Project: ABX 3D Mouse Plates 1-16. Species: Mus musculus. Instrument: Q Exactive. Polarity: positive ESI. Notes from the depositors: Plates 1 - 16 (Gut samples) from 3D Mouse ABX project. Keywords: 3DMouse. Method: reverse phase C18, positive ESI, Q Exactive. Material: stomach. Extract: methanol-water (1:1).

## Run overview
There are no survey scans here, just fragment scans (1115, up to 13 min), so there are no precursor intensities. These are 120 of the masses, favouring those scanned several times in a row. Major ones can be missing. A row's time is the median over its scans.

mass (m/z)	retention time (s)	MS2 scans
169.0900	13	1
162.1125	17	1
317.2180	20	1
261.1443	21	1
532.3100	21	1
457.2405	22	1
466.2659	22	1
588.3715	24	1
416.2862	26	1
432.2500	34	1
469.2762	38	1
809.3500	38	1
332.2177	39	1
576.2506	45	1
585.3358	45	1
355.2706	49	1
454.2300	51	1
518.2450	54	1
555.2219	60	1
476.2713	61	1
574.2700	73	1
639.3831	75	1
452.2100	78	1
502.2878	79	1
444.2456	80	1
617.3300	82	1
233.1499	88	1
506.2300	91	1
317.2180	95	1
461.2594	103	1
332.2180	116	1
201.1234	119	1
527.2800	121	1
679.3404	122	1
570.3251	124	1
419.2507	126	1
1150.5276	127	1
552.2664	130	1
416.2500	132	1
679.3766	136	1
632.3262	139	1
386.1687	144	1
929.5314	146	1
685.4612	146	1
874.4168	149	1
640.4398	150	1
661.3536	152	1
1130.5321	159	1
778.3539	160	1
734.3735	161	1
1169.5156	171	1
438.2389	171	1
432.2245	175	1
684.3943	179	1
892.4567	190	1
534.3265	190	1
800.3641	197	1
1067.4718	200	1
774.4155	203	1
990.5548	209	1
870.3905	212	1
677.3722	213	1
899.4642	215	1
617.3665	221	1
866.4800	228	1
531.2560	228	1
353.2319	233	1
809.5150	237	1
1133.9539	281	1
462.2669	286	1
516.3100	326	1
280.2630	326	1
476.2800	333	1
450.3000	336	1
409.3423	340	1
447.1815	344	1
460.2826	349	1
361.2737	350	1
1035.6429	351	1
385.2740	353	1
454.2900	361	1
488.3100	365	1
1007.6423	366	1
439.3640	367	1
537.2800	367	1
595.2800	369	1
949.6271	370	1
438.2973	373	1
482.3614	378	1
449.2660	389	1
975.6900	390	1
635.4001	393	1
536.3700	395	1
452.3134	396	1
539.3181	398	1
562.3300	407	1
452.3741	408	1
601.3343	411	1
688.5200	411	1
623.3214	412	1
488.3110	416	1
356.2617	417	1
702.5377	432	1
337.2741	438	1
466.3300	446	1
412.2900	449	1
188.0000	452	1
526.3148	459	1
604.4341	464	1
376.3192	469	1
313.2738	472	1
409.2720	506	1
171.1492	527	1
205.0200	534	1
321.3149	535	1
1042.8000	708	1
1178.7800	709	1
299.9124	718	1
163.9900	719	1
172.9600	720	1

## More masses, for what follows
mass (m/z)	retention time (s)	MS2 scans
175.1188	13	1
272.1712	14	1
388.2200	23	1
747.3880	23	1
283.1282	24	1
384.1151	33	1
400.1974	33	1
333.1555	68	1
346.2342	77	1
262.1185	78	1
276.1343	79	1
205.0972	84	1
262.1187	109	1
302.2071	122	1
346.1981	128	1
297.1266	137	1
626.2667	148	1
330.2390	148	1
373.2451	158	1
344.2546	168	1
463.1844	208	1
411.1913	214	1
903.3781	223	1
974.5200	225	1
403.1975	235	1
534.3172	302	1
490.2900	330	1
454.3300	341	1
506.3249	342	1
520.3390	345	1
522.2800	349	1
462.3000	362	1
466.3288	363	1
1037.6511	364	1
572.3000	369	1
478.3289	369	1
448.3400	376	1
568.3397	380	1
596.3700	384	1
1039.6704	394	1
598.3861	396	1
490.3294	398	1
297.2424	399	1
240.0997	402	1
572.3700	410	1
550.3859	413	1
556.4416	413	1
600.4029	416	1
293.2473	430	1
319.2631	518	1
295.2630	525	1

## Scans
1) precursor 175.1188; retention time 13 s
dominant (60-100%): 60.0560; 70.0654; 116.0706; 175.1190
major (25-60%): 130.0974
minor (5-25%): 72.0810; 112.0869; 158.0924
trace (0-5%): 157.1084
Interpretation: Neutral formula C6H14N4O2 ([M+H]+); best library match Arginine, SMILES C(CCNC(=N)N)C(N)C(=O)O. No standard was run, so an isomer is possible.
Peak formulas, by exact mass:
175.1190 C6H15N4O2+ precursor
158.0924 C6H12N3O2+
157.1084 C6H13N4O+
130.0974 C5H12N3O+
116.0706 C5H10NO2+
112.0869 C5H10N3+
72.0810 C4H10N+
70.0654 C4H8N+

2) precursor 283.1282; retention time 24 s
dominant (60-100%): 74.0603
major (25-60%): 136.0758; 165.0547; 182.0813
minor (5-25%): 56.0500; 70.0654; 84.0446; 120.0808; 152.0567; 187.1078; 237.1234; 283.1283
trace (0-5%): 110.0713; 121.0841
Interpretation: Likely Thr-Tyr, CC(O)C(N)C(=O)NC(Cc1ccc(O)cc1)C(=O)O or a close isomer (C13H18N2O5, [M+H]+).
Peak formulas, by exact mass:
283.1283 C13H19N2O5+ precursor
237.1234 C12H17N2O3+
187.1078 C8H15N2O3+
182.0813 C9H12NO3+
165.0547 C9H9O3+
136.0758 C8H10NO+
120.0808 C8H10N+
84.0446 C4H6NO+
74.0603 C3H8NO+
70.0654 C4H8N+
56.0500 C3H6N+

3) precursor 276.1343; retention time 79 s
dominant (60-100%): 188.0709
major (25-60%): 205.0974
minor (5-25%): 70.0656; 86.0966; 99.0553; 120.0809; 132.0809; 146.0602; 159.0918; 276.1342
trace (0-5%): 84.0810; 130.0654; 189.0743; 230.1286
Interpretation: Likely Alanyl-tryptophan, CC(N)C(=O)NC(Cc1c[nH]c2ccccc12)C(=O)O or a close isomer (C14H17N3O3, [M+H]+).
Peak formulas, by exact mass:
276.1342 C14H18N3O3+ precursor
230.1286 C13H16N3O+
205.0974 C11H13N2O2+
188.0709 C11H10NO2+
159.0918 C10H11N2+
146.0602 C9H8NO+
132.0809 C9H10N+
130.0654 C9H8N+
120.0809 C8H10N+
99.0553 C4H7N2O+
86.0966 C5H12N+
84.0810 C5H10N+
70.0656 C4H8N+

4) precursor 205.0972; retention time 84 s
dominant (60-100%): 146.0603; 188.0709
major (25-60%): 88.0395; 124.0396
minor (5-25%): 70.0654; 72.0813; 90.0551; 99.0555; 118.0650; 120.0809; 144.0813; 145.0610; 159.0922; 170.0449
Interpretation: Tentative: Tryptophan (C11H12N2O2, [M+H]+), c1(CC(N)C(=O)O)c[nH]c2ccccc12, or a close isomer. Could also be O=C(O)CNCc1c[nH]c2ccccc12.
Peak formulas, by exact mass:
188.0709 C11H10NO2+
159.0922 C10H11N2+
146.0603 C9H8NO+
144.0813 C10H10N+
118.0650 C8H8N+

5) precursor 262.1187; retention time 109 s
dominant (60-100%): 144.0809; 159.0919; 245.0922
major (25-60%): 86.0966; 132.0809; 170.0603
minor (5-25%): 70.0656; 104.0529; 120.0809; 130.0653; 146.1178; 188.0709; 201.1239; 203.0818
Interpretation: C13H15N3O3, [M+H]+: Trp-gly or an isomer (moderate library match). NC(Cc1c[nH]c2ccccc12)C(=O)NCC(=O)O.
Peak formulas, by exact mass:
245.0922 C13H13N2O3+
203.0818 C11H11N2O2+
170.0603 C11H8NO+
159.0919 C10H11N2+
144.0809 C10H10N+
132.0809 C9H10N+
130.0653 C9H8N+

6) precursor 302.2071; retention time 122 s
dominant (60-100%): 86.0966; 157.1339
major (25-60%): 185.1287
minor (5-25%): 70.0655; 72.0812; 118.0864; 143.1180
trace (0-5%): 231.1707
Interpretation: Tentatively Ala-Ile-Val, CCC(C)C(NC(=O)C(C)N)C(=O)NC(C(=O)O)C(C)C or a related isomer (C14H27N3O4, [M+H]+).
Peak formulas, by exact mass:
231.1707 C11H23N2O3+
185.1287 C9H17N2O2+
157.1339 C8H17N2O+
143.1180 C7H15N2O+
118.0864 C5H12NO2+
86.0966 C5H12N+
72.0812 C4H10N+
70.0655 C4H8N+

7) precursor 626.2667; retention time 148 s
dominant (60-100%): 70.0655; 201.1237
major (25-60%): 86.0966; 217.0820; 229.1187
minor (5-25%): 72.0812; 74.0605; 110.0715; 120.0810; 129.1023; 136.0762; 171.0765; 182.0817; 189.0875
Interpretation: Tentatively CC(C)CC(NC(=O)C(N)CC(=O)O)C(=O)NC(C(=O)NC(CC(=O)O)C(=O)NC(Cc1ccc(O)cc1)C(=O)O)C(C)O or a related isomer (C27H39N5O12, [M+H]+). Likely class: Polypeptides.
Peak formulas, by exact mass:
229.1187 C10H17N2O4+
217.0820 C8H13N2O5+
201.1237 C9H17N2O3+
189.0875 C7H13N2O4+
182.0817 C9H12NO3+
171.0765 C7H11N2O3+
136.0762 C8H10NO+
120.0810 C8H10N+
110.0715 C5H8N3+
86.0966 C5H12N+
74.0605 C3H8NO+
72.0812 C4H10N+
70.0655 C4H8N+

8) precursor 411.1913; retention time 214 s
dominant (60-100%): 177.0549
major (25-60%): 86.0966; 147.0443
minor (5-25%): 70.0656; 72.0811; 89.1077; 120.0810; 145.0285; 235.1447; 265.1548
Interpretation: Tentatively COc1cc(C=CC(=O)NCCCCNC(=O)C=Cc2ccc(O)cc2)ccc1O (C23H26N2O5, [M+H]+).
Peak formulas, by exact mass:
265.1548 C14H21N2O3+
235.1447 C13H19N2O2+
177.0549 C10H9O3+
147.0443 C9H7O2+
145.0285 C9H5O2+
120.0810 C8H10N+
89.1077 C4H13N2+
86.0966 C5H12N+
72.0811 C4H10N+
70.0656 C4H8N+
Candidates for C23H26N2O5 [M+H]+, with the chance of each:
COc1cc(C=CC(=O)NCCCCNC(=O)C=Cc2ccc(O)cc2)ccc1O, p=0.62
Coumaroyl feruloylputrescine, COc1cc(C=CC(=O)N(CCCCN)C(=O)C=Cc2ccc(O)cc2)ccc1O, p=0.09
other, p=0.29

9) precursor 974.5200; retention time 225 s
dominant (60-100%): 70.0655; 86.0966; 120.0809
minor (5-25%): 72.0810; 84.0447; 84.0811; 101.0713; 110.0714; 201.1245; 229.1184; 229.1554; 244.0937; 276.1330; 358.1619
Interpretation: Tentatively Ovemotide, CC(C)CC(NC(=O)C(N)Cc1ccc(O)cc1)C(=O)NC(CCC(=O)O)C(=O)N1CCCC1C(=O)NCC(=O)N1CCCC1C(=O)NC(C(=O)NC(C(=O)NC(C(=O)O)C(C)C)C(C)O)C(C)C or a related isomer (C46H71N9O14, [M+H]+).
Peak formulas, by exact mass:
229.1554 C11H21N2O3+
229.1184 C10H17N2O4+
201.1245 C9H17N2O3+
120.0809 C8H10N+
110.0714 C5H8N3+
101.0713 C4H9N2O+
86.0966 C5H12N+
84.0811 C5H10N+
84.0447 C4H6NO+
72.0810 C4H10N+
70.0655 C4H8N+
Candidates for C46H71N9O14 [M+H]+, with the chance of each:
Ovemotide, CC(C)CC(NC(=O)C(N)Cc1ccc(O)cc1)C(=O)NC(CCC(=O)O)C(=O)N1CCCC1C(=O)NCC(=O)N1CCCC1C(=O)NC(C(=O)NC(C(=O)NC(C(=O)O)C(C)C)C(C)O)C(C)C, p=0.47
other, p=0.53

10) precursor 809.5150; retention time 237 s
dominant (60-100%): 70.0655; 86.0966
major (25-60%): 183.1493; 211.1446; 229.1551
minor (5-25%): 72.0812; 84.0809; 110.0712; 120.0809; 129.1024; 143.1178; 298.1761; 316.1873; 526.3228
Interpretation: Tentatively CCC(C)C(NC(=O)C(N)CO)C(=O)NC(C(=O)N1CCCC1C(=O)NCC(=O)NC(CC(C)C)C(=O)N1CCCC1C(=O)NC(CC(C)C)C(=O)O)C(C)CC or a related isomer (C39H68N8O10, [M+H]+).
Peak formulas, by exact mass:
526.3228 C25H44N5O7+
298.1761 C14H24N3O4+
229.1551 C11H21N2O3+
211.1446 C11H19N2O2+
183.1493 C10H19N2O+
143.1178 C7H15N2O+
120.0809 C8H10N+
110.0712 C5H8N3+
86.0966 C5H12N+
84.0809 C5H10N+
72.0812 C4H10N+
70.0655 C4H8N+

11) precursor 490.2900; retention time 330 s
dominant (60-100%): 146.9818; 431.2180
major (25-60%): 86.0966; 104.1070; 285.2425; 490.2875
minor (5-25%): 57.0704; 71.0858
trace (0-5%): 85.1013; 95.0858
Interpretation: Tentative: LPC 14:0 (C22H46NO7P, [M+Na]+). Branching and the place of the chain on the backbone are not determined.
Peak formulas, by exact mass:
490.2875 C22H46NNaO7P+ precursor
431.2180 C19H37NaO7P+
285.2425 C17H33O3+
146.9818 C2H5NaO4P+
104.1070 C5H14NO+
86.0966 C5H12N+

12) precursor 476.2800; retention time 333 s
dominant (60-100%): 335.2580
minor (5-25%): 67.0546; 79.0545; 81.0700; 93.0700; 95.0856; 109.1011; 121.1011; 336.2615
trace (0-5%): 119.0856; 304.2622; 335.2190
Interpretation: Lipid: LPE 18:3 (C23H42NO7P, [M+H]+). Double-bond position and branching are not determined.
Peak formulas, by exact mass:
335.2580 C21H35O3+
304.2622 C20H34NO+
121.1011 C9H13+
119.0856 C9H11+
109.1011 C8H13+
95.0856 C7H11+
93.0700 C7H9+
81.0700 C6H9+
79.0545 C6H7+
67.0546 C5H7+

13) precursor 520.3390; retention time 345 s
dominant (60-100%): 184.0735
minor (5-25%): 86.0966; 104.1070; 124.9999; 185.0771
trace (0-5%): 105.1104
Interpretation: LPC 18:2, C26H50NO7P, [M+H]+; lysophosphatidylcholine by its class-specific fragments. Double-bond position and branching are not determined.
Peak formulas, by exact mass:
184.0735 C5H15NO4P+
124.9999 C2H6O4P+
104.1070 C5H14NO+
86.0966 C5H12N+

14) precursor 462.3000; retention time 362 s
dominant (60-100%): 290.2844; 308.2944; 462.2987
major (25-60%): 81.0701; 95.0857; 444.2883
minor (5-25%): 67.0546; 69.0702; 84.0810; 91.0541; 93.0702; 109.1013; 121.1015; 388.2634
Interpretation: Probably LPE O-18:3, C23H44NO6P, as [M+H]+.
Peak formulas, by exact mass:
462.2987 C23H45NO6P+ precursor
444.2883 C23H43NO5P+
388.2634 C20H39NO4P+
308.2944 C20H38NO+
290.2844 C20H36N+
121.1015 C9H13+
109.1013 C8H13+
95.0857 C7H11+
93.0702 C7H9+
91.0541 C7H7+
84.0810 C5H10N+
81.0701 C6H9+
69.0702 C5H9+
67.0546 C5H7+

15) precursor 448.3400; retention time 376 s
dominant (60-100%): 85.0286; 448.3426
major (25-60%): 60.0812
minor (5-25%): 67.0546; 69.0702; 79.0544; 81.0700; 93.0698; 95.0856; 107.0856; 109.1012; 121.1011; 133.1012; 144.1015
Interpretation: Lipid CAR 20:4 (C27H45NO4, [M+H]+), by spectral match. Double-bond position and branching are not determined.
Peak formulas, by exact mass:
448.3426 C27H46NO4+ precursor
144.1015 C7H14NO2+
133.1012 C10H13+
121.1011 C9H13+
109.1012 C8H13+
107.0856 C8H11+
95.0856 C7H11+
93.0698 C7H9+
85.0286 C4H5O2+
81.0700 C6H9+
79.0544 C6H7+
69.0702 C5H9+
67.0546 C5H7+
60.0812 C3H10N+

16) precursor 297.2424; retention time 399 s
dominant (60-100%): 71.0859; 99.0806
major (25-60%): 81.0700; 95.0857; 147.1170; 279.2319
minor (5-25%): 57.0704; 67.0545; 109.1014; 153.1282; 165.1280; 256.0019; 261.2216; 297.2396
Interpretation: A weak lead: FA 18:2;O, C18H32O3, [M+H]+.
Peak formulas, by exact mass:
297.2396 C18H33O3+ precursor
279.2319 C18H31O2+
261.2216 C18H29O+
165.1280 C11H17O+
153.1282 C10H17O+
147.1170 C11H15+
109.1014 C8H13+
99.0806 C6H11O+
95.0857 C7H11+
81.0700 C6H9+
71.0859 C5H11+
67.0545 C5H7+
57.0704 C4H9+

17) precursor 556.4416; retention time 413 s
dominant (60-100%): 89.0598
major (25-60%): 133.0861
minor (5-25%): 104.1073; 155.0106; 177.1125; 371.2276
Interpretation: Likely Octaethylene glycol monododecyl ether, CCCCCCCCCCCCOCCOCCOCCOCCOCCOCCOCCOCCO or a close isomer (C28H58O9, [M+NH4]+).
Peak formulas, by exact mass:
371.2276 C16H35O9+
177.1125 C8H17O4+
133.0861 C6H13O3+
89.0598 C4H9O2+

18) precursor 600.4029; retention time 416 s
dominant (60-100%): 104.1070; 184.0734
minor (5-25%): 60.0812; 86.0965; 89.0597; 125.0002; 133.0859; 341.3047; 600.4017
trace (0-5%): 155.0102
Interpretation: lysophosphatidylcholine; LPC 24:4; C32H58NO7P; [M+H]+.
Peak formulas, by exact mass:
600.4017 C32H59NO7P+ precursor
341.3047 C21H41O3+
184.0734 C5H15NO4P+
155.0102 C3H8O5P+
125.0002 C2H6O4P+
104.1070 C5H14NO+
86.0965 C5H12N+
60.0812 C3H10N+

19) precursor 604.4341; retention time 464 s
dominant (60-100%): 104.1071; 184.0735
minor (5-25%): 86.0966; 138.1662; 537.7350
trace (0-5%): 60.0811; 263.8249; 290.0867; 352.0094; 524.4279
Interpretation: Level 3: LPC 24:2 | C32H62NO7P | [M+H]+.
Peak formulas, by exact mass:
184.0735 C5H15NO4P+
104.1071 C5H14NO+
86.0966 C5H12N+
60.0811 C3H10N+

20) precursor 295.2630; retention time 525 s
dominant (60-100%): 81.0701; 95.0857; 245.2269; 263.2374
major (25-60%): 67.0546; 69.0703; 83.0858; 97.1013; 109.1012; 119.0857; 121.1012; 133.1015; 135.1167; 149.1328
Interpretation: A weak lead: FA 18:1;O methyl ester, C19H36O3, [M+H-H2O]+.
Peak formulas, by exact mass:
263.2374 C18H31O+
245.2269 C18H29+
149.1328 C11H17+
135.1167 C10H15+
133.1015 C10H13+
121.1012 C9H13+
119.0857 C9H11+
109.1012 C8H13+
97.1013 C7H13+
95.0857 C7H11+
83.0858 C6H11+
81.0701 C6H9+
69.0703 C5H9+
67.0546 C5H7+

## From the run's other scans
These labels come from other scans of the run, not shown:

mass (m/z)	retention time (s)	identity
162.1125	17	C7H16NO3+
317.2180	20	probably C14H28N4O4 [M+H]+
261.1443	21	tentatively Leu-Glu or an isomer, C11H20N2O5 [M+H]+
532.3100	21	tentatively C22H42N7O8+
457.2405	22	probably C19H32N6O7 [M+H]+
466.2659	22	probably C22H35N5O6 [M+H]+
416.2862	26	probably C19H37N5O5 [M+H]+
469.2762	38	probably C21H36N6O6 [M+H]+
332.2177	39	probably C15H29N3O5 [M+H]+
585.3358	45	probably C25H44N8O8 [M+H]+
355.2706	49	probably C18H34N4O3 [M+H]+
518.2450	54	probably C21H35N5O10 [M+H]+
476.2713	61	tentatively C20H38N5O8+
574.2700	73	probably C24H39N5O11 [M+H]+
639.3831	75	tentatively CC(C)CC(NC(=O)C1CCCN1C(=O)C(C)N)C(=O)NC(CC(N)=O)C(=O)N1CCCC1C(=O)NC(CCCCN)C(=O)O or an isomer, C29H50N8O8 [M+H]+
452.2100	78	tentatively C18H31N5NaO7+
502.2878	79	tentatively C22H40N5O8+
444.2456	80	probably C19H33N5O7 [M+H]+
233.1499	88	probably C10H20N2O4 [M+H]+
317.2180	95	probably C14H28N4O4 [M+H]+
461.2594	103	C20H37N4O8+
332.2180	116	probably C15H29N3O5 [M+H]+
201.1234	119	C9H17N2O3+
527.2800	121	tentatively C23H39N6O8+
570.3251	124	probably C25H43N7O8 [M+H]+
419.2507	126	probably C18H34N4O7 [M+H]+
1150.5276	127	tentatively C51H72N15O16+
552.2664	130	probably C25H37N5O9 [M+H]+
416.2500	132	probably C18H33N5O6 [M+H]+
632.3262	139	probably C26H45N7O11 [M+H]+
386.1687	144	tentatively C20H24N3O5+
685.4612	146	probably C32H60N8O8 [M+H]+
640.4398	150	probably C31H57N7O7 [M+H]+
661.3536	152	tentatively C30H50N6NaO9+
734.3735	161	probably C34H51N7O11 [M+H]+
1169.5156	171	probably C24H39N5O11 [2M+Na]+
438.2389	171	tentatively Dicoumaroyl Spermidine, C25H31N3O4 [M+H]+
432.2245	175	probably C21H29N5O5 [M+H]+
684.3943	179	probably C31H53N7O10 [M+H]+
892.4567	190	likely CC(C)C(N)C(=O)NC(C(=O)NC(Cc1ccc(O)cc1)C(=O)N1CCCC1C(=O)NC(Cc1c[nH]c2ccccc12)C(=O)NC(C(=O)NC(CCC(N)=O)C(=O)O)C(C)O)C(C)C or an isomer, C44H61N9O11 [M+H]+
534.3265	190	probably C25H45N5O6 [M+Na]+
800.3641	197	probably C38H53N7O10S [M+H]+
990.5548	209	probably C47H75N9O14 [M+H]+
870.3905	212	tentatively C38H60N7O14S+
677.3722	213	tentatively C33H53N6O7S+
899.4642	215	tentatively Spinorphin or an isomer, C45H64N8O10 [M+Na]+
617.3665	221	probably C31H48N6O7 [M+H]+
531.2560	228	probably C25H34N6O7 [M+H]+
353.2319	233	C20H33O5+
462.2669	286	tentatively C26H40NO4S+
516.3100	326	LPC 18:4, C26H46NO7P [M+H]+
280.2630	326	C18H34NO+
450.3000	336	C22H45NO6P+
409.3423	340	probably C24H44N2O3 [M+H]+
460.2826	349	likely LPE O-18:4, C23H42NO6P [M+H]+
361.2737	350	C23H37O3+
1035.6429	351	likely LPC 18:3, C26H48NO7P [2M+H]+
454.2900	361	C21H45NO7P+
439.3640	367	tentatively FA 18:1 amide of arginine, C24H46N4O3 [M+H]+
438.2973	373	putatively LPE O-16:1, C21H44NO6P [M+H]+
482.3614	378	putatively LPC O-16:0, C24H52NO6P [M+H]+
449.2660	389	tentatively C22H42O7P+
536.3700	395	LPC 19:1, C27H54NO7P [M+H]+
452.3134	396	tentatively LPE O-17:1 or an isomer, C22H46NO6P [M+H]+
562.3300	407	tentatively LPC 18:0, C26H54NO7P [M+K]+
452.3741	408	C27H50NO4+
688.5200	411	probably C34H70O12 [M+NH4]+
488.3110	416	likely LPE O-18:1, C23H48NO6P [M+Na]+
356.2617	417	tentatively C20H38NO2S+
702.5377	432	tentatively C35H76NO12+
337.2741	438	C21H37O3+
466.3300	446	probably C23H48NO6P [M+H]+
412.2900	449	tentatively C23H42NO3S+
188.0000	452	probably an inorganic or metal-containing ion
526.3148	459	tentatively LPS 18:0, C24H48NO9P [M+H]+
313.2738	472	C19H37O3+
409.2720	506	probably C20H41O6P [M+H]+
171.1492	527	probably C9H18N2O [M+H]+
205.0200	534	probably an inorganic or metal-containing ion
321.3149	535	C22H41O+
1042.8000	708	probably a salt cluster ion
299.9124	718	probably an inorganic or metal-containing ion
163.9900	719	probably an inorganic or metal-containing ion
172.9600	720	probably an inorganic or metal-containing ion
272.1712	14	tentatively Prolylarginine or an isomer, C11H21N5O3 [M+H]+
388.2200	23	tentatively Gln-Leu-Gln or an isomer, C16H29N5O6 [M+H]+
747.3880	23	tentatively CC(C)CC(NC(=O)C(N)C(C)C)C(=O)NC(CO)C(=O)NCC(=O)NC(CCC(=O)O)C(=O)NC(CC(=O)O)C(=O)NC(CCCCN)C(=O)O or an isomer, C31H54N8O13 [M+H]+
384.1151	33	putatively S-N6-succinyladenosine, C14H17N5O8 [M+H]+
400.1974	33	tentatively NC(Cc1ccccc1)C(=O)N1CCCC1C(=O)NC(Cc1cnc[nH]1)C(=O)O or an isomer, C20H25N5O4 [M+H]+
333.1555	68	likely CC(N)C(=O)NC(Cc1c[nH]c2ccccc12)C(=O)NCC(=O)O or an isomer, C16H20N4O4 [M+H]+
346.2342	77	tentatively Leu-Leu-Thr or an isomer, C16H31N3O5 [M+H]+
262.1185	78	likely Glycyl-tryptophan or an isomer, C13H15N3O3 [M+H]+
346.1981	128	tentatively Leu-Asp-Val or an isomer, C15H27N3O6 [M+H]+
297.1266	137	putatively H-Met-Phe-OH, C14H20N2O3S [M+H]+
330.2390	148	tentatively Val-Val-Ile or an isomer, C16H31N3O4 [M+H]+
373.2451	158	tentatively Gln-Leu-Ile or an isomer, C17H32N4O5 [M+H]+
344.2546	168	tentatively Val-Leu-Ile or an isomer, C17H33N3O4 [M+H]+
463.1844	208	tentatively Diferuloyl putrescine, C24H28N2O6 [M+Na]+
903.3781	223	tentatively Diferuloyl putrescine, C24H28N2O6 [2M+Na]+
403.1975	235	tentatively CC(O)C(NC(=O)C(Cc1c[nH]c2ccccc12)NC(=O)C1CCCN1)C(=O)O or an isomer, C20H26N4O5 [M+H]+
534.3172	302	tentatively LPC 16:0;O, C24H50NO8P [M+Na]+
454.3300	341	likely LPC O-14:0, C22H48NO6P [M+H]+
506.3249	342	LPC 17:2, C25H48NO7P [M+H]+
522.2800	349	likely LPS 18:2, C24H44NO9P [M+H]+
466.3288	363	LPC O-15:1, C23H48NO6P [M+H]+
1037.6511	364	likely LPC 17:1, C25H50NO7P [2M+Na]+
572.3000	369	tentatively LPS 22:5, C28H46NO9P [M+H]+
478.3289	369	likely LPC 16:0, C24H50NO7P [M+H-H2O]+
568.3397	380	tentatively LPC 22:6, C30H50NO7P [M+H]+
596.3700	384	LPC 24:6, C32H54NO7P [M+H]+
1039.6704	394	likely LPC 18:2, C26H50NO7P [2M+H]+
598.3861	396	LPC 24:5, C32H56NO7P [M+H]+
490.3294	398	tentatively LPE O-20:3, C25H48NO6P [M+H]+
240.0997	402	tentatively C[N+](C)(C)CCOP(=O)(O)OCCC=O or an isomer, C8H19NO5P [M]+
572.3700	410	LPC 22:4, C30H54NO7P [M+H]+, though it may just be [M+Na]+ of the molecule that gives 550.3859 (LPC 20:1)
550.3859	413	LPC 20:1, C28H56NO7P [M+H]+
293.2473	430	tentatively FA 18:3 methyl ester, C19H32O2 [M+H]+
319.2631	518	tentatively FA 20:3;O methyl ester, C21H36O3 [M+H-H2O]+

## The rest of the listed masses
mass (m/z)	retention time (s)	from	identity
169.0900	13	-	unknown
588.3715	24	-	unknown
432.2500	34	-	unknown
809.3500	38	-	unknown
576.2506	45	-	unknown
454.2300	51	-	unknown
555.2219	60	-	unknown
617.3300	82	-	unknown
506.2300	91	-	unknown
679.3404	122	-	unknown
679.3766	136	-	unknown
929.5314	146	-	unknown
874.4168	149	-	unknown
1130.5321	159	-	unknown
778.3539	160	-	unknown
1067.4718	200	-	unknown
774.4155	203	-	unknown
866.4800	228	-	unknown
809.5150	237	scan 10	tentatively CCC(C)C(NC(=O)C(N)CO)C(=O)NC(C(=O)N1CCCC1C(=O)NCC(=O)NC(CC(C)C)C(=O)N1CCCC1C(=O)NC(CC(C)C)C(=O)O)C(C)CC or an isomer, C39H68N8O10 [M+H]+
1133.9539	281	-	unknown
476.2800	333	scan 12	LPE 18:3, C23H42NO7P [M+H]+
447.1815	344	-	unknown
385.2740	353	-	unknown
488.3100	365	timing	probably [M+Na]+ of the molecule that gives 466.3288 (LPC O-15:1)
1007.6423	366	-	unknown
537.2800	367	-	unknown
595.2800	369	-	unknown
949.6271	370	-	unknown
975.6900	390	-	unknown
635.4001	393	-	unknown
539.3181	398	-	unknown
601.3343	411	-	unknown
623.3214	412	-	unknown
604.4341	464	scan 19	LPC 24:2, C32H62NO7P [M+H]+
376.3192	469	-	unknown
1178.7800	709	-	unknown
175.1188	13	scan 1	putatively Arginine, C6H14N4O2 [M+H]+
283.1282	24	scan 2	likely Thr-Tyr or an isomer, C13H18N2O5 [M+H]+
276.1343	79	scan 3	likely Alanyl-tryptophan or an isomer, C14H17N3O3 [M+H]+
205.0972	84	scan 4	tentatively Tryptophan or an isomer, C11H12N2O2 [M+H]+
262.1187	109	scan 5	tentatively Trp-gly or an isomer, C13H15N3O3 [M+H]+
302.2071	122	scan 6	tentatively Ala-Ile-Val or an isomer, C14H27N3O4 [M+H]+
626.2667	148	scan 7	tentatively CC(C)CC(NC(=O)C(N)CC(=O)O)C(=O)NC(C(=O)NC(CC(=O)O)C(=O)NC(Cc1ccc(O)cc1)C(=O)O)C(C)O or an isomer, C27H39N5O12 [M+H]+
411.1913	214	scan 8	tentatively COc1cc(C=CC(=O)NCCCCNC(=O)C=Cc2ccc(O)cc2)ccc1O, C23H26N2O5 [M+H]+
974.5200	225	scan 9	tentatively Ovemotide or an isomer, C46H71N9O14 [M+H]+
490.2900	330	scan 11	tentatively LPC 14:0 or an isomer, C22H46NO7P [M+Na]+
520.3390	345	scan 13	LPC 18:2, C26H50NO7P [M+H]+
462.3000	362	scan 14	likely LPE O-18:3, C23H44NO6P [M+H]+
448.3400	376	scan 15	putatively CAR 20:4, C27H45NO4 [M+H]+
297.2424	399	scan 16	tentatively FA 18:2;O, C18H32O3 [M+H]+
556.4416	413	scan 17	likely Octaethylene glycol monododecyl ether or an isomer, C28H58O9 [M+NH4]+, usually a lab contaminant
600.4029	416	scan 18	LPC 24:4, C32H58NO7P [M+H]+
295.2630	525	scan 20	tentatively FA 18:1;O methyl ester, C19H36O3 [M+H-H2O]+

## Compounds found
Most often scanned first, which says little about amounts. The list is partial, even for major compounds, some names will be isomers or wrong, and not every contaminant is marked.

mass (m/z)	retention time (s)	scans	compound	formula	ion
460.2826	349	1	likely LPE O-18:4	C23H42NO6P	[M+H]+
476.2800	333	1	LPE 18:3	C23H42NO7P	[M+H]+
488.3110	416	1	likely LPE O-18:1	C23H48NO6P	[M+Na]+
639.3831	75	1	tentatively CC(C)CC(NC(=O)C1CCCN1C(=O)C(C)N)C(=O)NC(CC(N)=O)C(=O)N1CCCC1C(=O)NC(CCCCN)C(=O)O or an isomer	C29H50N8O8	[M+H]+
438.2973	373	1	putatively LPE O-16:1	C21H44NO6P	[M+H]+
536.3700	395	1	LPC 19:1	C27H54NO7P	[M+H]+
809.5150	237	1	tentatively CCC(C)C(NC(=O)C(N)CO)C(=O)NC(C(=O)N1CCCC1C(=O)NCC(=O)NC(CC(C)C)C(=O)N1CCCC1C(=O)NC(CC(C)C)C(=O)O)C(C)CC or an isomer	C39H68N8O10	[M+H]+
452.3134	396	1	tentatively LPE O-17:1 or an isomer	C22H46NO6P	[M+H]+
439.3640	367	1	tentatively FA 18:1 amide of arginine	C24H46N4O3	[M+H]+
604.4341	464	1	LPC 24:2	C32H62NO7P	[M+H]+
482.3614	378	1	putatively LPC O-16:0	C24H52NO6P	[M+H]+
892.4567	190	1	likely CC(C)C(N)C(=O)NC(C(=O)NC(Cc1ccc(O)cc1)C(=O)N1CCCC1C(=O)NC(Cc1c[nH]c2ccccc12)C(=O)NC(C(=O)NC(CCC(N)=O)C(=O)O)C(C)O)C(C)C or an isomer	C44H61N9O11	[M+H]+
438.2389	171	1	tentatively Dicoumaroyl Spermidine	C25H31N3O4	[M+H]+
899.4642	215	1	tentatively Spinorphin or an isomer	C45H64N8O10	[M+Na]+
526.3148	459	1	tentatively LPS 18:0	C24H48NO9P	[M+H]+
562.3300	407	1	tentatively LPC 18:0	C26H54NO7P	[M+K]+
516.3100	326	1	LPC 18:4	C26H46NO7P	[M+H]+
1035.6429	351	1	likely LPC 18:3	C26H48NO7P	[2M+H]+
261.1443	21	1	tentatively Leu-Glu or an isomer	C11H20N2O5	[M+H]+
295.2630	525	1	tentatively FA 18:1;O methyl ester	C19H36O3	[M+H-H2O]+
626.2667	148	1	tentatively CC(C)CC(NC(=O)C(N)CC(=O)O)C(=O)NC(C(=O)NC(CC(=O)O)C(=O)NC(Cc1ccc(O)cc1)C(=O)O)C(C)O or an isomer	C27H39N5O12	[M+H]+
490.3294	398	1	tentatively LPE O-20:3	C25H48NO6P	[M+H]+
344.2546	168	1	tentatively Val-Leu-Ile or an isomer	C17H33N3O4	[M+H]+
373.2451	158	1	tentatively Gln-Leu-Ile or an isomer	C17H32N4O5	[M+H]+
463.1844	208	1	tentatively Diferuloyl putrescine	C24H28N2O6	[M+Na]+
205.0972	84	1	tentatively Tryptophan or an isomer	C11H12N2O2	[M+H]+
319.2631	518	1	tentatively FA 20:3;O methyl ester	C21H36O3	[M+H-H2O]+
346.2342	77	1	tentatively Leu-Leu-Thr or an isomer	C16H31N3O5	[M+H]+
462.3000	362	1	likely LPE O-18:3	C23H44NO6P	[M+H]+
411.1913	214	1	tentatively COc1cc(C=CC(=O)NCCCCNC(=O)C=Cc2ccc(O)cc2)ccc1O	C23H26N2O5	[M+H]+
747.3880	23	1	tentatively CC(C)CC(NC(=O)C(N)C(C)C)C(=O)NC(CO)C(=O)NCC(=O)NC(CCC(=O)O)C(=O)NC(CC(=O)O)C(=O)NC(CCCCN)C(=O)O or an isomer	C31H54N8O13	[M+H]+
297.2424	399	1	tentatively FA 18:2;O	C18H32O3	[M+H]+
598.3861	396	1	LPC 24:5	C32H56NO7P	[M+H]+
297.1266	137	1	putatively H-Met-Phe-OH	C14H20N2O3S	[M+H]+
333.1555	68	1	likely CC(N)C(=O)NC(Cc1c[nH]c2ccccc12)C(=O)NCC(=O)O or an isomer	C16H20N4O4	[M+H]+
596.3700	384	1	LPC 24:6	C32H54NO7P	[M+H]+
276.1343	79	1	likely Alanyl-tryptophan or an isomer	C14H17N3O3	[M+H]+
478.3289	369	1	likely LPC 16:0	C24H50NO7P	[M+H-H2O]+
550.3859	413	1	LPC 20:1	C28H56NO7P	[M+H]+
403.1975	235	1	tentatively CC(O)C(NC(=O)C(Cc1c[nH]c2ccccc12)NC(=O)C1CCCN1)C(=O)O or an isomer	C20H26N4O5	[M+H]+
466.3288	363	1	LPC O-15:1	C23H48NO6P	[M+H]+
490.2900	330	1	tentatively LPC 14:0 or an isomer	C22H46NO7P	[M+Na]+
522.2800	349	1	likely LPS 18:2	C24H44NO9P	[M+H]+
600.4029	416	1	LPC 24:4	C32H58NO7P	[M+H]+
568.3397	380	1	tentatively LPC 22:6	C30H50NO7P	[M+H]+
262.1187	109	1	tentatively Trp-gly or an isomer	C13H15N3O3	[M+H]+
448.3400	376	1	putatively CAR 20:4	C27H45NO4	[M+H]+
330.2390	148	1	tentatively Val-Val-Ile or an isomer	C16H31N3O4	[M+H]+
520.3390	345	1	LPC 18:2	C26H50NO7P	[M+H]+
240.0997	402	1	tentatively C[N+](C)(C)CCOP(=O)(O)OCCC=O or an isomer	C8H19NO5P	[M]+
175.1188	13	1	putatively Arginine	C6H14N4O2	[M+H]+
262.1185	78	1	likely Glycyl-tryptophan or an isomer	C13H15N3O3	[M+H]+
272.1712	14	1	tentatively Prolylarginine or an isomer	C11H21N5O3	[M+H]+
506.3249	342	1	LPC 17:2	C25H48NO7P	[M+H]+
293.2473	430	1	tentatively FA 18:3 methyl ester	C19H32O2	[M+H]+
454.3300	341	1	likely LPC O-14:0	C22H48NO6P	[M+H]+
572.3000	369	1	tentatively LPS 22:5	C28H46NO9P	[M+H]+
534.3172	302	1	tentatively LPC 16:0;O	C24H50NO8P	[M+Na]+
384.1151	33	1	putatively S-N6-succinyladenosine	C14H17N5O8	[M+H]+
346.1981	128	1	tentatively Leu-Asp-Val or an isomer	C15H27N3O6	[M+H]+
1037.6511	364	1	likely LPC 17:1	C25H50NO7P	[2M+Na]+
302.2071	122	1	tentatively Ala-Ile-Val or an isomer	C14H27N3O4	[M+H]+
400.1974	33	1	tentatively NC(Cc1ccccc1)C(=O)N1CCCC1C(=O)NC(Cc1cnc[nH]1)C(=O)O or an isomer	C20H25N5O4	[M+H]+
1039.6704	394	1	likely LPC 18:2	C26H50NO7P	[2M+H]+
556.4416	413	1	likely Octaethylene glycol monododecyl ether or an isomer, usually a lab contaminant	C28H58O9	[M+NH4]+
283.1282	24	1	likely Thr-Tyr or an isomer	C13H18N2O5	[M+H]+
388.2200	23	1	tentatively Gln-Leu-Gln or an isomer	C16H29N5O6	[M+H]+
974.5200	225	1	tentatively Ovemotide or an isomer	C46H71N9O14	[M+H]+